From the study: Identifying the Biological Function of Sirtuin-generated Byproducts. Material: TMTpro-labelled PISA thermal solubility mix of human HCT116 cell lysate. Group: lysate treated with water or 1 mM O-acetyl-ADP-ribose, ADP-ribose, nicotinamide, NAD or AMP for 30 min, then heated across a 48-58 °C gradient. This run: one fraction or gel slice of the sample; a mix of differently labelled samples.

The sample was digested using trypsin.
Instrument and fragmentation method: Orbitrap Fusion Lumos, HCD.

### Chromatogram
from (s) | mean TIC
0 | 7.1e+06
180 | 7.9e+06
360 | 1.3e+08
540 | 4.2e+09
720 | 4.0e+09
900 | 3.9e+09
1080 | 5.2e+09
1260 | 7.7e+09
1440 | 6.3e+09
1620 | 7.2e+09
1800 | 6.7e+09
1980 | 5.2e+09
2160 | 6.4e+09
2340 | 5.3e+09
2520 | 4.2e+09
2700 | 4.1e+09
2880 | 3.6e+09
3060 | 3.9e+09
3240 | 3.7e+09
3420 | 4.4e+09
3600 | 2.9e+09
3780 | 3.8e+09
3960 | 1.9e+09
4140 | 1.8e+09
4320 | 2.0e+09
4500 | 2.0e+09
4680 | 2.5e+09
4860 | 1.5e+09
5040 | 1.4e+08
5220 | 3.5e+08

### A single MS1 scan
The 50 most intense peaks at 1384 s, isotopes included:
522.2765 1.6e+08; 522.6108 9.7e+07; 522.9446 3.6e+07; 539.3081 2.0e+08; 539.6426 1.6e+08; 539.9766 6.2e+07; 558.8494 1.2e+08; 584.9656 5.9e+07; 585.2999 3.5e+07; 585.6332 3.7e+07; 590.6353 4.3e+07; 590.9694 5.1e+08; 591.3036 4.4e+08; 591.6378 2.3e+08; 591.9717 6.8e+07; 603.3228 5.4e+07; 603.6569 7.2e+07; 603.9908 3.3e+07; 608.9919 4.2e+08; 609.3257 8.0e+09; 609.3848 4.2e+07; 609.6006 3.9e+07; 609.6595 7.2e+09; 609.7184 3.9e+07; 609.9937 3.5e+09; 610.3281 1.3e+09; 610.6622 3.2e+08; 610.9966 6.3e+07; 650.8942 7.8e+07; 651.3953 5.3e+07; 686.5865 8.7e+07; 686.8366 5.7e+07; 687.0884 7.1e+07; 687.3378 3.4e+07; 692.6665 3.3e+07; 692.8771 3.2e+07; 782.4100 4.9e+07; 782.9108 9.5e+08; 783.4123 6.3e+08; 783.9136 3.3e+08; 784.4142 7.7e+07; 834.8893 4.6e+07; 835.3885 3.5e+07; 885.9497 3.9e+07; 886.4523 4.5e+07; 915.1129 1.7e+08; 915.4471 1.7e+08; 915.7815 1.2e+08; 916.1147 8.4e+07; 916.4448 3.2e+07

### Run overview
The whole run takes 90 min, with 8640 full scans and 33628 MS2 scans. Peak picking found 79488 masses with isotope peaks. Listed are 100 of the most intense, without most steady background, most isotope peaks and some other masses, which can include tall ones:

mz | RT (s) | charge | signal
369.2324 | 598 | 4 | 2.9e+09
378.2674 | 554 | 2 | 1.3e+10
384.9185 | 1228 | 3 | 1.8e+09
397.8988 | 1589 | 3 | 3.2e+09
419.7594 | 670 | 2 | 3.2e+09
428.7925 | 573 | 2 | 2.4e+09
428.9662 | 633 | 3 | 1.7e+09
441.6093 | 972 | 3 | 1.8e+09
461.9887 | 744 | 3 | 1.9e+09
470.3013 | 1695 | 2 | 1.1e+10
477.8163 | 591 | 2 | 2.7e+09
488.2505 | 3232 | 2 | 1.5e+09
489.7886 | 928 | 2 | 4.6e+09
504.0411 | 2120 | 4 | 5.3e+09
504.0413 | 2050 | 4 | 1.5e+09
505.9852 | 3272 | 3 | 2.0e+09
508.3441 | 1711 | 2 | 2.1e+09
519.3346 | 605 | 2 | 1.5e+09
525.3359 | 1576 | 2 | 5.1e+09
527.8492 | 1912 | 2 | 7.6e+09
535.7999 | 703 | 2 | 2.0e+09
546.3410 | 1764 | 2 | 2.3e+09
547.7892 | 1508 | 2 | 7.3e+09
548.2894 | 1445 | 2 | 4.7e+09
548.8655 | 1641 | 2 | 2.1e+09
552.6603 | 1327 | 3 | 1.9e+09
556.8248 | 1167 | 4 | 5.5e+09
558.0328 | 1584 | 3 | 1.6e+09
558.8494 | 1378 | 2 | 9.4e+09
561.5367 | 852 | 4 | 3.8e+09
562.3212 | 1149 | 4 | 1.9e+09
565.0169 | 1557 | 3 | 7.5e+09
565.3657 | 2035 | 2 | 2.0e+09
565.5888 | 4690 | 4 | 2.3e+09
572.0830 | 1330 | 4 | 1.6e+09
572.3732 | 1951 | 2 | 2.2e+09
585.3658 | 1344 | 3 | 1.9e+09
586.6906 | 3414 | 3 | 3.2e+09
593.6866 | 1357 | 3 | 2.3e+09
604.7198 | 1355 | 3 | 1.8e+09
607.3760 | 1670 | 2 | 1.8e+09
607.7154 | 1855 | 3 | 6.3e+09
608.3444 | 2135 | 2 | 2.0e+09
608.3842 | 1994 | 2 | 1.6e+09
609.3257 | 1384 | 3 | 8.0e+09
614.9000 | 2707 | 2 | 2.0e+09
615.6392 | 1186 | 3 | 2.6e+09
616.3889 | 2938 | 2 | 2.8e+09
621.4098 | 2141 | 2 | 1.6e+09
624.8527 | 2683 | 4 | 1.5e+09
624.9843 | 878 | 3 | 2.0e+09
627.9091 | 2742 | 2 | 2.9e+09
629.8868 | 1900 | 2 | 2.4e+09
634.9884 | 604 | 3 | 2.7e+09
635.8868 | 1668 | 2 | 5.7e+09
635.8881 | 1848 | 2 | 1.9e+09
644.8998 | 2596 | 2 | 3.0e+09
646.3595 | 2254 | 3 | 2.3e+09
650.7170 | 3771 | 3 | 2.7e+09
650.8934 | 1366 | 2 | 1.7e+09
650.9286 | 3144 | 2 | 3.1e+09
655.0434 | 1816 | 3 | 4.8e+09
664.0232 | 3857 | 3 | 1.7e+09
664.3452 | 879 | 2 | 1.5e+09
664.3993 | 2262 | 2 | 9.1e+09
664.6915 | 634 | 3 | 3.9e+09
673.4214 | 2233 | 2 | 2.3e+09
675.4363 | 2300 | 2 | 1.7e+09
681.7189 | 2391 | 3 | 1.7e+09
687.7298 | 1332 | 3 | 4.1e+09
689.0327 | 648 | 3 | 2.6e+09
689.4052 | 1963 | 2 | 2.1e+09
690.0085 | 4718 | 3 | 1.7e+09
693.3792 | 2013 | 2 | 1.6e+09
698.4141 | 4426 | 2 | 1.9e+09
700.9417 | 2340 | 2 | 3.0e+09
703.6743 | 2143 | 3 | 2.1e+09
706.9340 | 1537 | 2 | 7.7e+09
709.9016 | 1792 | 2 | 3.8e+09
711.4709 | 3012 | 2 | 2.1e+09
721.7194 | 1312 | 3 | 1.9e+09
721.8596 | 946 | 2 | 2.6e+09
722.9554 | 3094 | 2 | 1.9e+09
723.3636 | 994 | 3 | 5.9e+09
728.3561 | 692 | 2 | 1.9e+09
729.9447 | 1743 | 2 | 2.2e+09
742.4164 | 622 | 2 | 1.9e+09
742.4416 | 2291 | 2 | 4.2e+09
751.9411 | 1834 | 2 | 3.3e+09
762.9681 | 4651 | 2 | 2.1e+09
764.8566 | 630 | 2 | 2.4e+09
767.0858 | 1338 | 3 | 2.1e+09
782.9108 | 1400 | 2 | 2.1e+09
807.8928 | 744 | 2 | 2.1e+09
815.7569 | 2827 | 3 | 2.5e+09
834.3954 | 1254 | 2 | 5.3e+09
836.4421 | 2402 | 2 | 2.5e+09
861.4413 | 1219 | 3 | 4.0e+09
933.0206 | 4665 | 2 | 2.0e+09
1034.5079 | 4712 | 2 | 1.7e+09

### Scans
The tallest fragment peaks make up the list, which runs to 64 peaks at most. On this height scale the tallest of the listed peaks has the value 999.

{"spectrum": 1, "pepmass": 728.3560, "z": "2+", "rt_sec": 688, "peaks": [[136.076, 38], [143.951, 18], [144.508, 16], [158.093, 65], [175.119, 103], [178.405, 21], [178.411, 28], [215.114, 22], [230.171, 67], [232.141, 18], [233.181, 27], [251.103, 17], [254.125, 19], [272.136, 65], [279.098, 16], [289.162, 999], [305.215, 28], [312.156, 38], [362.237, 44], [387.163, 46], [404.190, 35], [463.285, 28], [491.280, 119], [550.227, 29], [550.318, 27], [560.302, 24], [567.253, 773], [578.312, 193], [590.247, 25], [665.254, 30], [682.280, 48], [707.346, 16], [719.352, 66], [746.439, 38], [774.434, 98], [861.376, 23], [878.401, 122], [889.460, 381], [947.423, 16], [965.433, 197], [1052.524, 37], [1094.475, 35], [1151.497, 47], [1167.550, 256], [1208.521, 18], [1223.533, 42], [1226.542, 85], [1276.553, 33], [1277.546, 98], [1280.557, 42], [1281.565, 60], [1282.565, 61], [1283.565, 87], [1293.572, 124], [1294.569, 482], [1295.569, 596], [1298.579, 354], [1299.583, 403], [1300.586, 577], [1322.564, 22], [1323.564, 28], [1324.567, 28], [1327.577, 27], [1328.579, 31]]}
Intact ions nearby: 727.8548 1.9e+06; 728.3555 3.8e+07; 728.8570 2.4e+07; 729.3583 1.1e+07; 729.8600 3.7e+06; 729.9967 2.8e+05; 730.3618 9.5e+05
Peak identities: y1+ +R at 175.119; y2+ +G at 232.141; y3+ +G at 289.162; y4+ +D at 404.190; y5+ +Y at 567.253; y6+ +D at 682.280; y8+ +PV at 878.401; y9+ +S at 965.433; y10+ +E at 1094.475; b1+ +[+304.2071]-G at 362.237; b2+ +E at 491.280; b3+ +S at 578.312; b5+ +PV at 774.434; b6+ +D at 889.460; b7+ +Y at 1052.524; b8+ +D at 1167.550; y1-NH3+ at 158.093; y2-NH3+ at 215.114; y3-NH3+ at 272.136; y4-NH3+ at 387.163; y5-NH3+ at 550.227; y6-NH3+ at 665.254; y8-NH3+ at 861.376; y9-H2O+ at 947.423; b3-H2O+ at 560.302; a2+ at 463.285; a3+ at 550.318; a5+ at 746.439; parent-H2O++ at 719.352; internal-DY-CO at 251.103; internal-DY at 279.098; internal-PVD at 312.156; internal-PVDYD at 590.247; Imm-Y at 136.076; intact tag at 305.215
What it could be:
#1 [+304.2071]-GESPVDYDGGR [very strong, 99%]
Protein: Protein disulfide-isomerase A6 (PDIA6, Q15084)

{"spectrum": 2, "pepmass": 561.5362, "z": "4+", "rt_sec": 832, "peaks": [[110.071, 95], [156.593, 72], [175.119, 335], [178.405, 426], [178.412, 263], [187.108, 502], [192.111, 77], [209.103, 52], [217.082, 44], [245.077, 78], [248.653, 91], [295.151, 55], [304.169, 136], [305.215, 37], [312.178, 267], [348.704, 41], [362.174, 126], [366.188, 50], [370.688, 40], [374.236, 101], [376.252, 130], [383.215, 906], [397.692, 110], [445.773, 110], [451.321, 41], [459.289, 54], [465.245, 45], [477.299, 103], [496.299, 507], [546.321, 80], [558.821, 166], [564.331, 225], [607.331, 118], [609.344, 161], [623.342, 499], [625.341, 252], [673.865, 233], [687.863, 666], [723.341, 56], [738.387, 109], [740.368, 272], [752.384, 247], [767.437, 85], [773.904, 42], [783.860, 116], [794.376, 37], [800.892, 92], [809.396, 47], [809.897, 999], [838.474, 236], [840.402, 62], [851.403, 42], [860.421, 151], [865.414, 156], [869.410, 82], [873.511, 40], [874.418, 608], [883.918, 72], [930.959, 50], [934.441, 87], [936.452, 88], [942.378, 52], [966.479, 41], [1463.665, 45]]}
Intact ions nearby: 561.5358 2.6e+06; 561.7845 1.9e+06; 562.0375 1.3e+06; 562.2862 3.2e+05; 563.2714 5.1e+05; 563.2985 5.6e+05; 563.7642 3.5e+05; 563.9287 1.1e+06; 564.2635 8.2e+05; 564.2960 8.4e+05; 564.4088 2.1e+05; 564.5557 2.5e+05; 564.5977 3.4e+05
Peak identities: y1+ +R at 175.119; y2+ +H at 312.178; y2++ at 156.593; y3+ +A at 383.215; y3++ at 192.111; y4+ +L at 496.299; y4++ at 248.653; y5+ +E at 625.341; y6+ +D at 740.368; y6++ at 370.688; y7+ +E at 869.410; y13++ at 783.860; y14++ +L at 840.402; y15++ +S at 883.918; y16++ +T at 934.441; b1+ +[+304.2071]-A at 376.252; b2+ +T at 477.299; b3+ +S at 564.331; b6++ +LGR at 445.773; b8++ +PE at 558.821; b9++ +E at 623.342; b10++ +E at 687.863; b11++ +E at 752.384; b12++ +D at 809.897; b13++ +E at 874.418; b14++ +L at 930.959; b15++ +A at 966.479; y2-NH3+ at 295.151; y3-NH3+ at 366.188; y5-H2O+ at 607.331; y5-H2O++ at 304.169; y6-NH3+ at 723.341; y6-NH3++ at 362.174; y7-H2O+ at 851.403; b2-H2O+ at 459.289; b3-H2O+ at 546.321; b6-NH3+ at 873.511; b12-H2O++ at 800.892; b13-H2O++ at 865.414; internal-AH at 209.103; internal-ED-CO at 217.082; internal-ED at 245.077; Imm-H at 110.071; intact tag at 305.215
What it could be:
#1 [+304.2071]-ATSLGRPEEEEDELAHR [very strong, 99%]
Protein: Oxygen-dependent coproporphyrinogen-III oxidase, mitochondrial (CPOX, P36551)

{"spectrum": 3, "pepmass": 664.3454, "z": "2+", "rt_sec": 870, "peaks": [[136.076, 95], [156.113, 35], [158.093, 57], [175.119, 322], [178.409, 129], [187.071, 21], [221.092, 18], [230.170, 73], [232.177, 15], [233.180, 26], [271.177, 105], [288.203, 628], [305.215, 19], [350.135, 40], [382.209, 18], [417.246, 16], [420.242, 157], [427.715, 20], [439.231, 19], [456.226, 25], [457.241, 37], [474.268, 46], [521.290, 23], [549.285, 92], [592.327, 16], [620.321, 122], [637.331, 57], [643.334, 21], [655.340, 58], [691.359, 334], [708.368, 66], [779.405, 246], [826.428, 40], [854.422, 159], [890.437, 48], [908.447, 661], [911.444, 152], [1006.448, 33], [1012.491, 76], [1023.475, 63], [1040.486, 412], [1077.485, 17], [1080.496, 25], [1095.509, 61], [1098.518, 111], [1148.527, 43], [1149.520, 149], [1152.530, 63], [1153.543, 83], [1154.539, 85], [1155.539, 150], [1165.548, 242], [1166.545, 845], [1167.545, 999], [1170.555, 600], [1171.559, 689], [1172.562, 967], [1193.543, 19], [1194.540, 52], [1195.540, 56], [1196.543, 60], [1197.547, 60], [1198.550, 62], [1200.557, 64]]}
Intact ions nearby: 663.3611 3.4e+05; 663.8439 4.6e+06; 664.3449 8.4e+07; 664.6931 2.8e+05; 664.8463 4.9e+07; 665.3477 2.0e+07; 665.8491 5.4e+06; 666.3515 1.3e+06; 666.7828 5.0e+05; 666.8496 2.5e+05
Peak identities: y1+ +R at 175.119; y2+ +L at 288.203; y3+ +E at 417.246; y4+ +G at 474.268; y5+ +Y at 637.331; y6+ +A at 708.368; y7+ +A at 779.405; y8+ +E at 908.447; b1+ +[+304.2071]-D at 420.242; b2+ +E at 549.285; b3+ +A at 620.321; b4+ +A at 691.359; b5+ +Y at 854.422; b6+ +G at 911.444; b7+ +E at 1040.486; y1-NH3+ at 158.093; y2-NH3+ at 271.177; y4-NH3+ at 457.241; y8-H2O+ at 890.437; a2+ at 521.290; a3+ at 592.327; a5+ at 826.428; a7+ at 1012.491; parent-H2O++ at 655.340; internal-YGE at 350.135; Imm-Y at 136.076; intact tag at 305.215
What it could be:
#1 [+304.2071]-DEAAYGELR [very strong, 99%]
Protein: Proteasome activator complex subunit 2 (PSME2, Q9UL46)

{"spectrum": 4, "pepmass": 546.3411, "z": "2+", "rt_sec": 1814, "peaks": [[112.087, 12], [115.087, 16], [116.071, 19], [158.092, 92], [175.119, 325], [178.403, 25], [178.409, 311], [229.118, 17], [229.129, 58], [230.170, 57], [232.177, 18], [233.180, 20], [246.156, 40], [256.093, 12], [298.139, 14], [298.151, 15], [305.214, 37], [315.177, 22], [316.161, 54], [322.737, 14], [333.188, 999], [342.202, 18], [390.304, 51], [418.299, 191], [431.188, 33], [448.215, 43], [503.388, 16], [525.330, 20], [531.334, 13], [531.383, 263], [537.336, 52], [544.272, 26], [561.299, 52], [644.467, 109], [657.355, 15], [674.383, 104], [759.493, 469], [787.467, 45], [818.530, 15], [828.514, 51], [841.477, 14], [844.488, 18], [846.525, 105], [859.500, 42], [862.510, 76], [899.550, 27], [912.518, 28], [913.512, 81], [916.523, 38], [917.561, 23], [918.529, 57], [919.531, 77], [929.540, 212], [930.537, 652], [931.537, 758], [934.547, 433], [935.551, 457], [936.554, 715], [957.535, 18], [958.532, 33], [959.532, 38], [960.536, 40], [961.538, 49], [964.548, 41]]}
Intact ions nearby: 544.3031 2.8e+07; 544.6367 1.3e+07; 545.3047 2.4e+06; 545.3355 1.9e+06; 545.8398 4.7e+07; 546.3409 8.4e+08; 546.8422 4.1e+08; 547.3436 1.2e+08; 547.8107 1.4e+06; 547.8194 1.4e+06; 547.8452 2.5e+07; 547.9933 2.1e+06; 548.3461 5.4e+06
Peak identities: y1+ +R at 175.119; y2+ +A at 246.156; y3+ +S at 333.188; y4+ +D at 448.215; y5+ +L at 561.299; y6+ +I at 674.383; b1+ +[+304.2071]-L at 418.299; b2+ +I at 531.383; b3+ +L at 644.467; b4+ +D at 759.493; b5+ +S at 846.525; b6+ +A at 917.561; y1-NH3+ at 158.092; y2-NH3+ at 229.129; y3-H2O+ at 315.177; y3-NH3+ at 316.161; y4-NH3+ at 431.188; y5-NH3+ at 544.272; y6-NH3+ at 657.355; b5-H2O+ at 828.514; b6-H2O+ at 899.550; a1+ at 390.304; a2+ at 503.388; a5+ at 818.530; parent-H2O++ at 537.336; internal-LD at 229.118; internal-ILD at 342.202; Imm-R-NH3 at 112.087; intact tag at 305.214
What it could be:
#1 [+304.2071]-LILDSAR [very strong, 99%]
Protein: Transketolase (TKT, P29401)

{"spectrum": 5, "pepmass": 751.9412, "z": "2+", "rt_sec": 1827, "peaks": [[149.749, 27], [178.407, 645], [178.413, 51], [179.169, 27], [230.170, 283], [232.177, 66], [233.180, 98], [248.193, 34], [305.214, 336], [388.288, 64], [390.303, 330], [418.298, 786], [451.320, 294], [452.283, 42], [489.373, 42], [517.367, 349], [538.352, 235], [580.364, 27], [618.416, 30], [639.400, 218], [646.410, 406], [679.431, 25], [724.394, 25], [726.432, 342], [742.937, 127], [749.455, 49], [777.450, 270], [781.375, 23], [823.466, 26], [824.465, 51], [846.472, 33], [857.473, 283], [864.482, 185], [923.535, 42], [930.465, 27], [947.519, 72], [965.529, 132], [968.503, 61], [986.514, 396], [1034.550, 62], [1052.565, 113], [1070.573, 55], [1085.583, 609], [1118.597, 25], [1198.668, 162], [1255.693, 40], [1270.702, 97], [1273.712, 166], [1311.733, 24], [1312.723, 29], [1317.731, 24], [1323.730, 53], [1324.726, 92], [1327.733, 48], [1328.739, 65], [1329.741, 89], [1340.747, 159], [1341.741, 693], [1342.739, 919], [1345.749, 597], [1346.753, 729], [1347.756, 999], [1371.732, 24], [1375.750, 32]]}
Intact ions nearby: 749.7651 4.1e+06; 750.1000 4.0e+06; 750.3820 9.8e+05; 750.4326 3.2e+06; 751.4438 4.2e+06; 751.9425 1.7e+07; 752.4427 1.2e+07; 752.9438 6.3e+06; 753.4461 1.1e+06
Peak identities: y1+ +K[+304.2071] at 451.320; y2+ +S at 538.352; y3+ +T at 639.400; y4+ +S at 726.432; y5+ +M at 857.473; y6+ +E at 986.514; y7+ +V at 1085.583; b1+ +[+304.2071]-I at 418.298; b2+ +V at 517.367; b3+ +E at 646.410; b4+ +M at 777.450; b5+ +S at 864.482; b6+ +T at 965.529; b7+ +S at 1052.565; y6-H2O+ at 968.503; b5-H2O+ at 846.472; b6-H2O+ at 947.519; b7-H2O+ at 1034.550; a1+ at 390.303; a2+ at 489.373; a3+ at 618.416; a4+ at 749.455; parent-H2O++ at 742.937; intact tag at 305.214
What it could be:
#1 [+304.2071]-IVEMSTSK[+304.2071] [very strong, 99%]
Protein: Eukaryotic translation initiation factor 5A-1 (EIF5A, P63241) (or a close relative)

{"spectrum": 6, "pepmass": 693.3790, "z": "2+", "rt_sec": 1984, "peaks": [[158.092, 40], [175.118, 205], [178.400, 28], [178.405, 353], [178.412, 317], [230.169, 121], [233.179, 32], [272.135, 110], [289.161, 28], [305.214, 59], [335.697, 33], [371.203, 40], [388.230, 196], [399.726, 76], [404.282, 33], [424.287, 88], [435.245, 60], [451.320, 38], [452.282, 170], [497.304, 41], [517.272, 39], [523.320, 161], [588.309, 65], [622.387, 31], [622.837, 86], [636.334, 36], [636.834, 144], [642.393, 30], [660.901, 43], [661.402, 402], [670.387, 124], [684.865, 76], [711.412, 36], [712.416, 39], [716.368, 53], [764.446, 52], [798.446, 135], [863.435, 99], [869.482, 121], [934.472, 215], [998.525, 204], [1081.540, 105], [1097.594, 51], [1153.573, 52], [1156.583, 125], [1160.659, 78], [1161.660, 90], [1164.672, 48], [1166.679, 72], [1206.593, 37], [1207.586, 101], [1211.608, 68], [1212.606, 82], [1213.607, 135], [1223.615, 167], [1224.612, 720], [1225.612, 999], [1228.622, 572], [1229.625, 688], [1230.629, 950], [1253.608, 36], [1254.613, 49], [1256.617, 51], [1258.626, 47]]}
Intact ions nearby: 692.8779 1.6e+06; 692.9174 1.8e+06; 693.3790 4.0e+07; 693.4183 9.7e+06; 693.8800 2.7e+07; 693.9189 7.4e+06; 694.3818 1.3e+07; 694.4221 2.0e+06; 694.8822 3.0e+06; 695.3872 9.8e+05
Peak identities: y1+ +R at 175.118; y2+ +N at 289.161; y3+ +V at 388.230; y4+ +E at 517.272; y5+ +A at 588.309; y6+ +Q at 716.368; y7+ +F at 863.435; y8+ +A at 934.472; b1+ +[+304.2071]-F at 452.282; b2+ +A at 523.320; b3+ +F at 670.387; b4+ +Q at 798.446; b5+ +A at 869.482; b6+ +E at 998.525; b7+ +V at 1097.594; y1-NH3+ at 158.092; y2-NH3+ at 272.135; y3-NH3+ at 371.203; a1+ at 424.287; a3+ at 642.393; parent-NH3++ at 684.865; intact tag at 305.214
What it could be:
#1 [+304.2071]-FAFQAEVNR [very strong, 99%]
Protein: Endoplasmin (HSP90B1, P14625)

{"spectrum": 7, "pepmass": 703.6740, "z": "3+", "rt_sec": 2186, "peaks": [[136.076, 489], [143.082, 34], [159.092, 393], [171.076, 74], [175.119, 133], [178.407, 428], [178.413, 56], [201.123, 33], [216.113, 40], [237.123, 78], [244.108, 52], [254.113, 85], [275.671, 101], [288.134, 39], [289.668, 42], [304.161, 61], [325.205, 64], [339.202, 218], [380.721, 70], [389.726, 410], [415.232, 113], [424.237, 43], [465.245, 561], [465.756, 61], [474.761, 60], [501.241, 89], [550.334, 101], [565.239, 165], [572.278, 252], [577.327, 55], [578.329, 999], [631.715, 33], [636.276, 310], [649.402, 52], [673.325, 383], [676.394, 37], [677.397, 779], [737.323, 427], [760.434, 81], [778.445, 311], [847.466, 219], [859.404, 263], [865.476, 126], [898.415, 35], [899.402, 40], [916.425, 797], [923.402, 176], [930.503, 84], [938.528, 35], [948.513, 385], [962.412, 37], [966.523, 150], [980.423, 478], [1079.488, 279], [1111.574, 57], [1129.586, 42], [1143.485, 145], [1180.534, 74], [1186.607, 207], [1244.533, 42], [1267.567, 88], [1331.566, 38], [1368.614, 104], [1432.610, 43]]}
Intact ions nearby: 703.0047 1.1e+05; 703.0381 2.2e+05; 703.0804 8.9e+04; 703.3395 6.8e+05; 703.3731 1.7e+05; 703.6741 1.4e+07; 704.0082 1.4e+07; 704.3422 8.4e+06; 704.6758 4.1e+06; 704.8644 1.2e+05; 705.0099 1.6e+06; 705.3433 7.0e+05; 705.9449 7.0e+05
Peak identities: y1+ +R at 175.119; y2+ +E at 304.161; y4+ +NM[+15.9949] at 565.239; y5+ +A at 636.276; y6+ +T at 737.323; y7+ +W at 923.402; y8+ +G at 980.423; y9+ +Y at 1143.485; y10+ +T at 1244.533; y11+ +S at 1331.566; y12+ +T at 1432.610; b1+ +[+304.2071]-C[+57.0215] at 465.245; b2+ +I at 578.329; b3+ +V at 677.397; b4+ +T at 778.445; b5+ +S at 865.476; b6+ +T at 966.523; b7+ +Y at 1129.586; b8+ +G at 1186.607; y4-CH4SO+ at 501.241; y5-CH4SO+ at 572.278; y6-CH4SO+ at 673.325; y7-CH4SO+ at 859.404; y8-CH4SO+ at 916.425; y8-H2O+ at 962.412; y9-CH4SO+ at 1079.488; y10-CH4SO+ at 1180.534; y11-CH4SO+ at 1267.567; y12-CH4SO+ at 1368.614; b4-H2O+ at 760.434; b5-H2O+ at 847.466; b6-H2O+ at 948.513; b7-H2O+ at 1111.574; a2+ at 550.334; a3+ at 649.402; a6+ at 938.528; internal-VT at 201.123; internal-GW-CO at 216.113; internal-GW at 244.108; internal-WT at 288.134; Imm-Y at 136.076; Imm-W at 159.092
What it could be:
#1 [+304.2071]-C[+57.0215]IVTSTYGWTANM[+15.9949]ER [very strong, 99%]
Protein: Heat shock protein HSP 90-beta (HSP90AB1, P08238) (or a close relative)

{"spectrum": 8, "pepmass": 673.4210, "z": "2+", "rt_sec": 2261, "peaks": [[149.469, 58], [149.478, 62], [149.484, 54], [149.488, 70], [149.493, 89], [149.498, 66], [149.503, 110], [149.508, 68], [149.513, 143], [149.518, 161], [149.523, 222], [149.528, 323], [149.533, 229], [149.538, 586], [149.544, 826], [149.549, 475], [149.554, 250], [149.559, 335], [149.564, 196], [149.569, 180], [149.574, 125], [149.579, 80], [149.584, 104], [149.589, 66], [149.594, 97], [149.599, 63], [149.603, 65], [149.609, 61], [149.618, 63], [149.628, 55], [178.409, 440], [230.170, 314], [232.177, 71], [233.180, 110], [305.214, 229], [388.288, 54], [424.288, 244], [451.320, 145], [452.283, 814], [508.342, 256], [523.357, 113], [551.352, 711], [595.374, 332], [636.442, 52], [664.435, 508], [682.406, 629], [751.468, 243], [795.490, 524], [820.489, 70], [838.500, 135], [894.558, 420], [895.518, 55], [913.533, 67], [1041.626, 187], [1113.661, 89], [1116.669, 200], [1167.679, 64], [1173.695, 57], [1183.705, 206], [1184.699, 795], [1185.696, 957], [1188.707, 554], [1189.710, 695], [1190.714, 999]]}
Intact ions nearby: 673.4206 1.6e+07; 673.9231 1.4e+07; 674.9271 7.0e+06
Peak identities: y1+ +K[+304.2071] at 451.320; y2+ +G at 508.342; y3+ +S at 595.374; y4+ +S at 682.406; y5+ +L at 795.490; y6+ +V at 894.558; b1+ +[+304.2071]-F at 452.283; b2+ +V at 551.352; b3+ +L at 664.435; b4+ +S at 751.468; b5+ +S at 838.500; b6+ +G at 895.518; b5-H2O+ at 820.489; a1+ at 424.288; a2+ at 523.357; a3+ at 636.442; intact tag at 305.214
What it could be:
#1 [+304.2071]-FVLSSGK[+304.2071] [very strong, 99%]
Protein: Calreticulin (CALR, P27797)

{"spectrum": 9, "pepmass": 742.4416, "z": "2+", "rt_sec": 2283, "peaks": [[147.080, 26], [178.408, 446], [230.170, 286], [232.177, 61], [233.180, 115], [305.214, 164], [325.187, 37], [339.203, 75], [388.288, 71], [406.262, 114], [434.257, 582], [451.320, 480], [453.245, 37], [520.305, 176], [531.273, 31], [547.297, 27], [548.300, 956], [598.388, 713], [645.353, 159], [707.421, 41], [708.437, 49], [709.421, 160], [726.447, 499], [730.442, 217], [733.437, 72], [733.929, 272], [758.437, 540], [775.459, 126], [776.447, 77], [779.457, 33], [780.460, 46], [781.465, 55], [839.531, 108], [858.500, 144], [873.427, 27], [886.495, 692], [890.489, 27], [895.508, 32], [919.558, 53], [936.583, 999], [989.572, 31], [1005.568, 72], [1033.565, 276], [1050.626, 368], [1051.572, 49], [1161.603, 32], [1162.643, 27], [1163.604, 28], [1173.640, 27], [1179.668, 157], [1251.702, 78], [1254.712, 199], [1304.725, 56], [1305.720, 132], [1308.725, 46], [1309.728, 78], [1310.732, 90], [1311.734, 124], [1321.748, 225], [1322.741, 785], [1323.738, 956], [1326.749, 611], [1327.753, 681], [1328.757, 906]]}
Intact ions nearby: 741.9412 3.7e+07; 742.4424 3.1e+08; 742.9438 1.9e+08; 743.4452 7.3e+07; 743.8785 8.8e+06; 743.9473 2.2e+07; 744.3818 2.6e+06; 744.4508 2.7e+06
Peak identities: y1+ +K[+304.2071] at 451.320; y2+ +F at 598.388; y3+ +Q at 726.447; y4+ +L at 839.531; y5+ +P at 936.583; y6+ +N at 1050.626; b1+ +[+304.2071]-E at 434.257; b2+ +N at 548.300; b3+ +P at 645.353; b4+ +L at 758.437; b5+ +Q at 886.495; b6+ +F at 1033.565; y3-H2O+ at 708.437; y3-NH3+ at 709.421; y5-NH3+ at 919.558; b2-NH3+ at 531.273; a1+ at 406.262; a2+ at 520.305; a4+ at 730.442; a5+ at 858.500; a6+ at 1005.568; parent-H2O++ at 733.437; parent-NH3++ at 733.929; internal-NPL at 325.187; internal-PLQ at 339.203; internal-NPLQ at 453.245; intact tag at 305.214
What it could be:
#1 [+304.2071]-ENPLQFK[+304.2071] [very strong, 99%]
Protein: Ezrin (EZR, P15311) (or a close relative)

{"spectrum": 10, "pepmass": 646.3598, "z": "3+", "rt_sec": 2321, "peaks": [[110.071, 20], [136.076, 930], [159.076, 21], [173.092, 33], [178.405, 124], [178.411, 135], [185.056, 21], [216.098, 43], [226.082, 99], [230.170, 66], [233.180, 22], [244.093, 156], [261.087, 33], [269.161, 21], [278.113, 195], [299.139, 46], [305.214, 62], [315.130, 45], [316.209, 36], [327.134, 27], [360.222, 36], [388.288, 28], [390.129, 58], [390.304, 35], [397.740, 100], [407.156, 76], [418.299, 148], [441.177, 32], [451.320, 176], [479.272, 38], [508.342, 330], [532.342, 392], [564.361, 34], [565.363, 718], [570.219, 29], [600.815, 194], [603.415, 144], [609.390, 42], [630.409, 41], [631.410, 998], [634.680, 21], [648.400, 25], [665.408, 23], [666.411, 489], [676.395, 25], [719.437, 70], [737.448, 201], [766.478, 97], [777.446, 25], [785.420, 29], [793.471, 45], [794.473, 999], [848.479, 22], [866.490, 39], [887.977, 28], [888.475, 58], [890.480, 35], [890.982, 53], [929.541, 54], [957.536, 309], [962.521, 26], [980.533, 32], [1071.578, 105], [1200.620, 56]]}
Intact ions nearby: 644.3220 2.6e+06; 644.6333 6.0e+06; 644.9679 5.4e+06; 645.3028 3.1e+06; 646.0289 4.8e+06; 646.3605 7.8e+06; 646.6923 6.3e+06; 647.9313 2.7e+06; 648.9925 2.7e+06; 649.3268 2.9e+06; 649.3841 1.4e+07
Peak identities: y1+ +K[+304.2071] at 451.320; y2+ +G at 508.342; y3+ +G at 565.363; y4+ +T at 666.411; y5+ +A at 737.448; y6+ +E at 866.490; y7+ +N at 980.533; b1+ +[+304.2071]-I at 418.299; b2+ +N at 532.342; b3+ +V at 631.410; b4+ +Y at 794.473; b5+ +Y at 957.536; b6+ +N at 1071.578; b7+ +E at 1200.620; y4-H2O+ at 648.400; y5-H2O+ at 719.437; y5-H2O++ at 360.222; y6-H2O+ at 848.479; y7-H2O+ at 962.521; b4-NH3+ at 777.446; a1+ at 390.304; a3+ at 603.415; a4+ at 766.478; a5+ at 929.541; internal-TG at 159.076; internal-AT at 173.092; internal-TGG at 216.098; internal-NE-H2O at 226.082; internal-NE at 244.093; internal-YN at 278.113; internal-YY-CO at 299.139; internal-NEA at 315.130; internal-YY at 327.134; internal-YNE at 407.156; internal-YYN at 441.177; internal-YYNE at 570.219; Imm-Y at 136.076; intact tag at 305.214
What it could be:
#1 [+304.2071]-INVYYNEATGGK[+304.2071] [very strong, 99%]
Protein: Tubulin beta-4B chain (TUBB4B, P68371)

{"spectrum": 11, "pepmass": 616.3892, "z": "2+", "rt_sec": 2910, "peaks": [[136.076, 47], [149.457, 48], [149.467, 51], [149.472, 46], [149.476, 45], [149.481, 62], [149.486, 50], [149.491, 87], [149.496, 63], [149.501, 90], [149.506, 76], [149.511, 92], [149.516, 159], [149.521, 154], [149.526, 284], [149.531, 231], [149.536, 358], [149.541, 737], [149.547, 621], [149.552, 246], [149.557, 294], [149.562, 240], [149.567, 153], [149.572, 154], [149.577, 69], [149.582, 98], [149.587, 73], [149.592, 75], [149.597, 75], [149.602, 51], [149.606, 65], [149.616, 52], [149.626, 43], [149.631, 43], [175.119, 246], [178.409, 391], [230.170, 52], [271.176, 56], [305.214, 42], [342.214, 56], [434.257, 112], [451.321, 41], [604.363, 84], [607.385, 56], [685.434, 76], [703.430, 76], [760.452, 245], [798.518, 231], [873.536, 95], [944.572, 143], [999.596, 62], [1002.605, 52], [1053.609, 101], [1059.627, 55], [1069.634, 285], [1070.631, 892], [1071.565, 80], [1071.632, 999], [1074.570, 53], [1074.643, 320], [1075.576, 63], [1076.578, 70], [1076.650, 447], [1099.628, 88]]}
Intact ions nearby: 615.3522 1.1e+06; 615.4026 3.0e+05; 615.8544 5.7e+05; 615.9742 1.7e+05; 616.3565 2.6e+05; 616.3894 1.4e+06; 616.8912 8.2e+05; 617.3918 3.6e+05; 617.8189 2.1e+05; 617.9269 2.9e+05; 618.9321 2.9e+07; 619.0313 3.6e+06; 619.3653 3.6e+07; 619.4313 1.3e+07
Peak identities: y1+ +R at 175.119; y7+ at 685.434; y8+ +L at 798.518; b1+ +[+304.2071]-E at 434.257; b3+ +LG at 604.363; b4+ +V at 703.430; b5+ +G at 760.452; b6+ +I at 873.536; b7+ +A at 944.572; y2-NH3+ at 271.176; y3-NH3+ at 342.214; parent-H2O++ at 607.385; intact tag at 305.214
What it could be:
#1 [+304.2071]-ELGVGIALR [strong, 90%]
Protein: Fatty acid-binding protein 5 (FABP5, Q01469)

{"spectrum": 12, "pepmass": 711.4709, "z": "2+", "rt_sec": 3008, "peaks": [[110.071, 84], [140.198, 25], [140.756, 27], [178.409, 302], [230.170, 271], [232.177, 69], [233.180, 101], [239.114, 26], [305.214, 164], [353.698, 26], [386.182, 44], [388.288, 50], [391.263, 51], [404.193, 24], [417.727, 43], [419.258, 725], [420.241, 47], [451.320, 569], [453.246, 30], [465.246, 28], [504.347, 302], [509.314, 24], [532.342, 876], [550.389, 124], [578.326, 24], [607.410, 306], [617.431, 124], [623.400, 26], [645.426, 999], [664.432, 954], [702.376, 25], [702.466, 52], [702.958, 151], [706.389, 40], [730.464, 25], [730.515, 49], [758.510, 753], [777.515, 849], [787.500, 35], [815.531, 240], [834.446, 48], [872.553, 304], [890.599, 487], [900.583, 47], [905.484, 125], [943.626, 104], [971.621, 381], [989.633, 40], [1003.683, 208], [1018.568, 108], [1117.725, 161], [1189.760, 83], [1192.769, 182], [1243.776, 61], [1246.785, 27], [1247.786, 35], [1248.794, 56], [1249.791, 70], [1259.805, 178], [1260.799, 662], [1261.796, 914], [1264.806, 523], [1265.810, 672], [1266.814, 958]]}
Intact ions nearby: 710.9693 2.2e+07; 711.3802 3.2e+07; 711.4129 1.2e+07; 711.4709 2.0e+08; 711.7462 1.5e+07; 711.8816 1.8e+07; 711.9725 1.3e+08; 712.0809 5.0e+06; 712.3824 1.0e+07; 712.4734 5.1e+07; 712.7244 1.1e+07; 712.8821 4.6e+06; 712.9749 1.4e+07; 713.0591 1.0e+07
Peak identities: y1+ +K[+304.2071] at 451.320; y2+ +V at 550.389; y3+ +G at 607.410; y4+ +G at 664.432; y5+ +L at 777.515; y6+ +I at 890.599; y7+ +I at 1003.683; b1+ +[+304.2071]-N at 419.258; b2+ +I at 532.342; b3+ +I at 645.426; b4+ +L at 758.510; b5+ +G at 815.531; b6+ +G at 872.553; b7+ +V at 971.621; a1+ at 391.263; a2+ at 504.347; a3+ at 617.431; a4+ at 730.515; a7+ at 943.626; parent-H2O++ at 702.466; parent-NH3++ at 702.958; intact tag at 305.214
What it could be:
#1 [+304.2071]-NIILGGVK[+304.2071] [very strong, 99%]
Protein: Ubiquitin-like modifier-activating enzyme 1 (UBA1, P22314)

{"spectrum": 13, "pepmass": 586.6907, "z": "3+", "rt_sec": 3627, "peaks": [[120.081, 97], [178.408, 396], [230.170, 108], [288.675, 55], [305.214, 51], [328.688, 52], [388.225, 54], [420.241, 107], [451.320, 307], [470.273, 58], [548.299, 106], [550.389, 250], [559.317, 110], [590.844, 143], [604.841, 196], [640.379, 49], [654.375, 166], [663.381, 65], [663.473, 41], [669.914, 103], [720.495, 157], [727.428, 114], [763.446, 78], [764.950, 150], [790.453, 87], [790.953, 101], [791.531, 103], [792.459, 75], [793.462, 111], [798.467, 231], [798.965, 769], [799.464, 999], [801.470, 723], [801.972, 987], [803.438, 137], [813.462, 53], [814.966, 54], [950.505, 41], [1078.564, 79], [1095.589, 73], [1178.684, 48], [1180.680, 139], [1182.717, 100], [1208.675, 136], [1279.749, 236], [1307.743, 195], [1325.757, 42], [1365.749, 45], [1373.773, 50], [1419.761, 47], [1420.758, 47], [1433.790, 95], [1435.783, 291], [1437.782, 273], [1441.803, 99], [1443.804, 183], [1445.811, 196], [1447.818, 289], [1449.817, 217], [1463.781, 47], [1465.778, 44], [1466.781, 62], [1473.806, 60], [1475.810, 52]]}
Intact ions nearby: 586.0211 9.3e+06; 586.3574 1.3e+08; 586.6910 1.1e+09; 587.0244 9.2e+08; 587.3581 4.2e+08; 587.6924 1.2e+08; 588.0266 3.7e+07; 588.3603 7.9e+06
Peak identities: y1+ +K[+304.2071] at 451.320; y2+ +V at 550.389; y3+ +L at 663.473; y4+ +G at 720.495; y5+ +A at 791.531; y8+ +PFF at 1182.717; y9++ +R at 669.914; b1+ +[+304.2071]-D at 420.241; b2++ +R at 288.675; b7+ at 1095.589; b7++ at 548.299; b8+ +L at 1208.675; b8++ at 604.841; b9+ +V at 1307.743; b9++ at 654.375; b2-NH3+ at 559.317; b3-NH3++ at 328.688; b4-NH3+ at 803.438; b5-NH3+ at 950.505; b7-NH3+ at 1078.564; a8+ at 1180.680; a9+ at 1279.749; Imm-F at 120.081; intact tag at 305.214
What it could be:
#1 [+304.2071]-DRPFFAGLVK[+304.2071] [very strong, 99%]
Protein: Isoform 3 of Nucleoside diphosphate kinase B (NME2, P22392-2) (or a close relative)

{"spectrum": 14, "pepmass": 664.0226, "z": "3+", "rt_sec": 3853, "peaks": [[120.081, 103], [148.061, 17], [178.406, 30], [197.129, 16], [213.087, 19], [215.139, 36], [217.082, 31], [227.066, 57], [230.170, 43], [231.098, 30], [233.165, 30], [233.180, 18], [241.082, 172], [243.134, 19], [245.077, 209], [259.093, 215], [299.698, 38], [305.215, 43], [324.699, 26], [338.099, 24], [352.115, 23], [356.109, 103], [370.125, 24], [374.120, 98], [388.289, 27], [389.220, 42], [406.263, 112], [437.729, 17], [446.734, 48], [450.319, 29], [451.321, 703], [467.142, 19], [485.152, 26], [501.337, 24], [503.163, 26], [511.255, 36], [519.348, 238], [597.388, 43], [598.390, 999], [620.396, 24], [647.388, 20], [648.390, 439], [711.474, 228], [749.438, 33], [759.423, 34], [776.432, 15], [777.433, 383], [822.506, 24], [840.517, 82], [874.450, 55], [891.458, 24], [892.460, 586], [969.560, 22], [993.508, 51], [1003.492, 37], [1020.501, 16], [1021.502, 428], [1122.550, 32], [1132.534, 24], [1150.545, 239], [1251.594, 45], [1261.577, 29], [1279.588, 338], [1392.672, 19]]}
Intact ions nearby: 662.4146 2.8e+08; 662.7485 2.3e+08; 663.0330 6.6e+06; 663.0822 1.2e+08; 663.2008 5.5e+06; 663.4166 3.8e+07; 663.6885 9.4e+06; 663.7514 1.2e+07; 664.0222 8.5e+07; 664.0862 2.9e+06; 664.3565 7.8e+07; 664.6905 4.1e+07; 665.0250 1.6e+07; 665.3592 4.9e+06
Peak identities: y1+ +K[+304.2071] at 451.321; y2+ +F at 598.390; y2++ at 299.698; y3+ +L at 711.474; y4+ +E at 840.517; y5+ +E at 969.560; b1+ +[+304.2071]-T at 406.263; b2+ +L at 519.348; b3+ +E at 648.390; b4+ +E at 777.433; b5+ +D at 892.460; b6+ +E at 1021.502; b7+ +E at 1150.545; b8+ +E at 1279.588; b9+ +L at 1392.672; y4-H2O+ at 822.506; b2-H2O+ at 501.337; b4-H2O+ at 759.423; b5-H2O+ at 874.450; b6-H2O+ at 1003.492; b7-H2O+ at 1132.534; b8-H2O+ at 1261.577; a3+ at 620.396; a4+ at 749.438; a6+ at 993.508; a7+ at 1122.550; a8+ at 1251.594; internal-LE-CO at 215.139; internal-ED-CO at 217.082; internal-ED-H2O at 227.066; internal-EE-CO at 231.098; internal-EE-H2O at 241.082; internal-LE at 243.134; internal-ED at 245.077; internal-EE at 259.093; internal-EED-H2O at 356.109; internal-EED at 374.120; internal-EEDE at 503.163; Imm-F at 120.081; intact tag at 305.215
What it could be:
#1 [+304.2071]-TLEEDEEELFK[+304.2071] [very strong, 99%]
Protein: Ran-specific GTPase-activating protein (RANBP1, P43487)

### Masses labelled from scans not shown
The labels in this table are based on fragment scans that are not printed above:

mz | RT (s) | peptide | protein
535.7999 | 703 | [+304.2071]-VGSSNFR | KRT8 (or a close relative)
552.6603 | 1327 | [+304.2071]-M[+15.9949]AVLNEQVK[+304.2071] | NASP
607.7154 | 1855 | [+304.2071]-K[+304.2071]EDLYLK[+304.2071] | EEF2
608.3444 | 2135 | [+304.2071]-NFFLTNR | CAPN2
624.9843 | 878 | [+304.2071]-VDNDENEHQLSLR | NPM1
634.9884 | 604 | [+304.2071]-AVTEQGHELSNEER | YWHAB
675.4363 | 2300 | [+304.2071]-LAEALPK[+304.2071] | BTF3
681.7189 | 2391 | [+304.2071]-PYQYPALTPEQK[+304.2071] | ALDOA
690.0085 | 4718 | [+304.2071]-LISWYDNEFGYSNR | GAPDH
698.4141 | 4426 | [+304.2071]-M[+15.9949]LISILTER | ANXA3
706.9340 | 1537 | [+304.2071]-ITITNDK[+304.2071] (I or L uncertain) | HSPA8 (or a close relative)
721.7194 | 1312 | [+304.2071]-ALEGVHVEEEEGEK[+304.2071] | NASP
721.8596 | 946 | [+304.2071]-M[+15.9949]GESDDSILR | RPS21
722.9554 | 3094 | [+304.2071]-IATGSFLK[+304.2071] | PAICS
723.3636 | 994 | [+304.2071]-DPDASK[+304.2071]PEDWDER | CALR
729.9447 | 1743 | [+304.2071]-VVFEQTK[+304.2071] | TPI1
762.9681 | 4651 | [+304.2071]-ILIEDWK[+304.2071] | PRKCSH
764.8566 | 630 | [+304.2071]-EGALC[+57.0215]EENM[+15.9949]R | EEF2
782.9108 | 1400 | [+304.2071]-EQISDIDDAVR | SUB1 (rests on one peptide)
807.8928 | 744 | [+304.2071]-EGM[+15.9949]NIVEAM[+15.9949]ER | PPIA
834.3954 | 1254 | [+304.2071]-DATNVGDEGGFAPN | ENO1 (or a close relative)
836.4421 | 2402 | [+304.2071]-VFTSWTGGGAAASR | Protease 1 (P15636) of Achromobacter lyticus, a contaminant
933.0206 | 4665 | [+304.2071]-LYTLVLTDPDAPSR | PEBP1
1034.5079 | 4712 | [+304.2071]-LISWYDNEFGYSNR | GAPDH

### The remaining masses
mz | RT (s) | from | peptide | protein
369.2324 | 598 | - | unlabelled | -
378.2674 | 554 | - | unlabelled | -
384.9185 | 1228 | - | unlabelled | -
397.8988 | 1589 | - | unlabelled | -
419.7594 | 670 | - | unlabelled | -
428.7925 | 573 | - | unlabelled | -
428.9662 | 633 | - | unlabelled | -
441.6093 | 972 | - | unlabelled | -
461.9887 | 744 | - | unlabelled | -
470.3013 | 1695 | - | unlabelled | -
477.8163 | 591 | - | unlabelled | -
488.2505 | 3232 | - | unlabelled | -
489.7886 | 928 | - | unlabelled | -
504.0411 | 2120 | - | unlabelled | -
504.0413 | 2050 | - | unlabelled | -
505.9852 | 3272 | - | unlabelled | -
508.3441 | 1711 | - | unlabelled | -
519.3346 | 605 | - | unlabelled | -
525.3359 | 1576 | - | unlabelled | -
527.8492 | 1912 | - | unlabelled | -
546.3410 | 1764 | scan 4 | [+304.2071]-LILDSAR | TKT
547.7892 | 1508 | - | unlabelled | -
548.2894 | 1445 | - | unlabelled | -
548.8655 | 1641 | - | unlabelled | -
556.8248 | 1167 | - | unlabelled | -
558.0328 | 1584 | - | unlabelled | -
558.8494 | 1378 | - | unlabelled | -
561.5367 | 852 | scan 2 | [+304.2071]-ATSLGRPEEEEDELAHR | CPOX
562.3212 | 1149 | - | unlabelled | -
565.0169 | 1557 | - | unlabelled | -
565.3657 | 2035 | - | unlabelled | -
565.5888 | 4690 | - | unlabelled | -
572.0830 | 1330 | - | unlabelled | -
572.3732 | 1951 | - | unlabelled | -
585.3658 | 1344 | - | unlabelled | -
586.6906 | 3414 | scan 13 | [+304.2071]-DRPFFAGLVK[+304.2071] | NME2 (or a close relative)
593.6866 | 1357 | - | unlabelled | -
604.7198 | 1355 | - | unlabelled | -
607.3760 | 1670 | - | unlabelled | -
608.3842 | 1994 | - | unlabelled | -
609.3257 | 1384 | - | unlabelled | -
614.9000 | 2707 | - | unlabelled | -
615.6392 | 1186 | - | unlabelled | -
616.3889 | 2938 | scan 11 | [+304.2071]-ELGVGIALR | FABP5
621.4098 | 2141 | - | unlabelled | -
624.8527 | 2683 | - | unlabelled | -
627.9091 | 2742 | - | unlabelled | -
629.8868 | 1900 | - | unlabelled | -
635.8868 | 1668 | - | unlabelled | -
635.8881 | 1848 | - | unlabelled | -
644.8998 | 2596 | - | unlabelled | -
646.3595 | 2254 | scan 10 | [+304.2071]-INVYYNEATGGK[+304.2071] | TUBB4B
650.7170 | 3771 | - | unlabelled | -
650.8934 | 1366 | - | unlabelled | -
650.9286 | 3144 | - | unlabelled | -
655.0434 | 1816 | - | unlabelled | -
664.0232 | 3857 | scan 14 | [+304.2071]-TLEEDEEELFK[+304.2071] | RANBP1
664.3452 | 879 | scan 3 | [+304.2071]-DEAAYGELR | PSME2
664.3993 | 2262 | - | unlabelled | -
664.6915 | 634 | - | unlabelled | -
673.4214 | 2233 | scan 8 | [+304.2071]-FVLSSGK[+304.2071] | CALR
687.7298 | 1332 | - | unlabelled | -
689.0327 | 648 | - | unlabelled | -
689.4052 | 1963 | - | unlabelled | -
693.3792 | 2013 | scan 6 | [+304.2071]-FAFQAEVNR | HSP90B1
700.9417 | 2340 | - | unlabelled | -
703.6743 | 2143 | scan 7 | [+304.2071]-C[+57.0215]IVTSTYGWTANM[+15.9949]ER | HSP90AB1 (or a close relative)
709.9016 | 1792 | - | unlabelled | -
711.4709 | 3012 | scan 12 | [+304.2071]-NIILGGVK[+304.2071] | UBA1
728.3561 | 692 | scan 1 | [+304.2071]-GESPVDYDGGR | PDIA6
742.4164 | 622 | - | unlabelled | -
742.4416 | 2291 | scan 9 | [+304.2071]-ENPLQFK[+304.2071] | EZR (or a close relative)
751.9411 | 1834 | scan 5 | [+304.2071]-IVEMSTSK[+304.2071] | EIF5A (or a close relative)
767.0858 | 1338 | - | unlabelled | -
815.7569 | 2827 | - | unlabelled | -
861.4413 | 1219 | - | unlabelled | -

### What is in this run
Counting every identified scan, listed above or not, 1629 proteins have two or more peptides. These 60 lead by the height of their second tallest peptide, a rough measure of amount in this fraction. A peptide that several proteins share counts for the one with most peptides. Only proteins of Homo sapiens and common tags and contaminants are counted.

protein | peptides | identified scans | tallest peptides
Heat shock cognate 71 kDa protein (HSPA8, P11142) | 18 | 50 | 7.7e+09 5.9e+09 3.3e+09
Elongation factor 2 (EEF2, P13639) | 23 | 44 | 6.3e+09 2.4e+09 7.4e+08
Calreticulin (CALR, P27797) | 13 | 28 | 5.9e+09 2.3e+09 8.2e+08
Nuclear autoantigenic sperm protein (NASP, P49321) | 18 | 64 | 1.9e+09 1.9e+09 1.3e+08
14-3-3 protein epsilon (YWHAE, P62258) | 14 | 34 | 1.5e+09 1.3e+09 9.0e+08
Keratin, type II cytoskeletal 8 (KRT8, P05787) | 8 | 11 | 2.0e+09 1.2e+09 1.0e+08
Peroxiredoxin-1 (PRDX1, Q06830) | 5 | 15 | 1.2e+09 1.1e+09 9.0e+06
Transketolase (TKT, P29401) | 9 | 11 | 2.3e+09 1.0e+09 5.2e+07
Endoplasmin (HSP90B1, P14625) | 12 | 22 | 1.6e+09 9.8e+08 9.1e+08
Small ribosomal subunit protein uS2 (RPSA, P08865) (or a close relative) | 5 | 7 | 1.1e+09 8.6e+08 6.3e+07
Stress-induced-phosphoprotein 1 (STIP1, P31948) | 6 | 7 | 1.1e+09 8.2e+08 4.3e+07
Glyceraldehyde-3-phosphate dehydrogenase (GAPDH, P04406) | 15 | 60 | 1.7e+09 8.1e+08 6.2e+08
Adenosylhomocysteinase (AHCY, P23526) | 8 | 23 | 1.3e+09 7.5e+08 1.3e+08
Tubulin alpha-1A chain (TUBA1A, Q71U36) (or a close relative) | 19 | 23 | 1.1e+09 7.0e+08 6.3e+08
Myosin regulatory light chain 12A (MYL12A, P19105) (or a close relative) | 12 | 18 | 1.2e+09 6.8e+08 4.4e+08
Calcyclin-binding protein (CACYBP, Q9HB71) | 4 | 6 | 1.1e+09 6.6e+08 2.1e+08
Nucleolin (NCL, P19338) | 6 | 8 | 3.6e+09 6.4e+08 5.9e+08
Calpain-2 catalytic subunit (CAPN2, P17655) | 5 | 6 | 2.0e+09 6.4e+08 9.1e+06
Heat shock protein HSP 90-beta (HSP90AB1, P08238) | 43 | 95 | 2.1e+09 5.9e+08 2.1e+08
X-ray repair cross-complementing protein 6 (XRCC6, P12956) | 9 | 14 | 7.7e+08 5.8e+08 1.5e+08
T-complex protein 1 subunit eta (CCT7, Q99832) | 11 | 17 | 1.2e+09 5.6e+08 2.1e+08
T-complex protein 1 subunit alpha (TCP1, P17987) | 11 | 22 | 1.3e+09 4.6e+08 1.3e+08
Pyruvate kinase PKM (PKM, P14618) | 17 | 38 | 1.3e+09 4.5e+08 3.7e+08
Ubiquitin-like modifier-activating enzyme 1 (UBA1, P22314) | 13 | 17 | 2.1e+09 4.4e+08 1.4e+08
Amino acid transporter heavy chain SLC3A2 (SLC3A2, P08195) | 5 | 10 | 3.2e+09 4.4e+08 1.3e+07
Eukaryotic translation initiation factor 2 subunit 1 (EIF2S1, P05198) | 4 | 4 | 6.4e+08 4.4e+08 1.8e+08
Tubulin beta-4B chain (TUBB4B, P68371) | 20 | 35 | 2.3e+09 4.2e+08 7.9e+07
SERPINE1 mRNA-binding protein 1 (SERBP1, Q8NC51) | 12 | 24 | 4.4e+08 4.0e+08 2.9e+08
Glucosidase 2 subunit beta (PRKCSH, P14314) | 8 | 15 | 2.1e+09 3.5e+08 7.9e+07
Thioredoxin-like protein 1 (TXNL1, O43396) | 4 | 6 | 4.1e+08 3.5e+08 1.3e+07
Small ribosomal subunit protein uS13 (RPS18, P62269) | 2 | 6 | 1.3e+09 3.4e+08
Eukaryotic translation initiation factor 5 (EIF5, P55010) | 5 | 5 | 4.7e+08 3.2e+08 1.0e+07
Fructose-bisphosphate aldolase A (ALDOA, P04075) | 9 | 22 | 1.7e+09 3.1e+08 1.8e+08
Glycine--tRNA ligase (GARS1, P41250) | 12 | 16 | 5.7e+08 3.0e+08 1.8e+07
Small ribosomal subunit protein uS8 (RPS15A, P62244) | 9 | 12 | 6.9e+08 3.0e+08 1.9e+07
Myosin-9 (MYH9, P35579) | 30 | 51 | 3.2e+08 2.9e+08 1.7e+08
Lactoylglutathione lyase (GLO1, Q04760) | 5 | 11 | 5.0e+08 2.9e+08 1.8e+08
A-kinase anchor protein 12 (AKAP12, Q02952) | 55 | 117 | 5.8e+08 2.8e+08 2.7e+08
Heterogeneous nuclear ribonucleoprotein K (HNRNPK, P61978) | 9 | 10 | 4.2e+08 2.8e+08 1.1e+08
Transcription intermediary factor 1-beta (TRIM28, Q13263) | 12 | 12 | 3.3e+08 2.6e+08 2.7e+07
Fatty acid synthase (FASN, P49327) | 15 | 18 | 2.9e+08 2.5e+08 6.4e+07
Adenylyl cyclase-associated protein 1 (CAP1, Q01518) | 3 | 4 | 6.5e+08 2.5e+08 8.4e+05
Protein disulfide-isomerase (P4HB, P07237) | 12 | 14 | 1.3e+09 2.4e+08 1.1e+08
eIF5-mimic protein 1 (BZW2, Q9Y6E2) | 5 | 7 | 2.6e+08 2.4e+08 3.6e+07
Zinc finger CCCH domain-containing protein 15 (ZC3H15, Q8WU90) | 5 | 11 | 7.9e+08 2.3e+08 1.1e+08
Albumin (ALB, P02769, Bos taurus), a common contaminant | 21 | 34 | 6.5e+08 2.2e+08 1.2e+08
Glycogen phosphorylase, liver form (PYGL, P06737) | 10 | 15 | 1.2e+09 2.2e+08 1.0e+08
Alpha-centractin (ACTR1A, P61163) | 6 | 9 | 1.0e+09 2.2e+08 7.1e+07
Tubulin-specific chaperone A (TBCA, O75347) | 2 | 3 | 2.8e+08 2.2e+08
26S proteasome non-ATPase regulatory subunit 1 (PSMD1, Q99460) | 10 | 12 | 2.3e+08 2.1e+08 2.3e+07
Phosphoglucomutase-1 (PGM1, P36871) | 5 | 9 | 7.5e+08 2.1e+08 1.6e+07
14-3-3 protein beta/alpha (YWHAB, P31946) | 7 | 24 | 2.7e+09 2.0e+08 9.8e+07
Vinculin (VCL, P18206) | 13 | 22 | 5.2e+08 2.0e+08 4.4e+07
Protein SET (SET, Q01105) | 9 | 13 | 7.0e+08 2.0e+08 5.5e+07
Large ribosomal subunit protein uL10 (RPLP0, P05388) | 7 | 12 | 5.3e+08 2.0e+08 3.4e+07
Fatty acid-binding protein 5 (FABP5, Q01469) | 2 | 12 | 2.8e+09 2.0e+08
Nucleophosmin (NPM1, P06748) | 4 | 6 | 2.0e+09 2.0e+08 9.0e+06
PSME3-interacting protein (PSME3IP1, Q9GZU8) | 5 | 7 | 2.3e+08 1.9e+08 1.5e+07
Ezrin (EZR, P15311) | 13 | 18 | 4.2e+09 1.8e+08 3.8e+07
Metallothionein-2 (MT2A, P02795) | 5 | 12 | 5.2e+08 1.8e+08 6.0e+06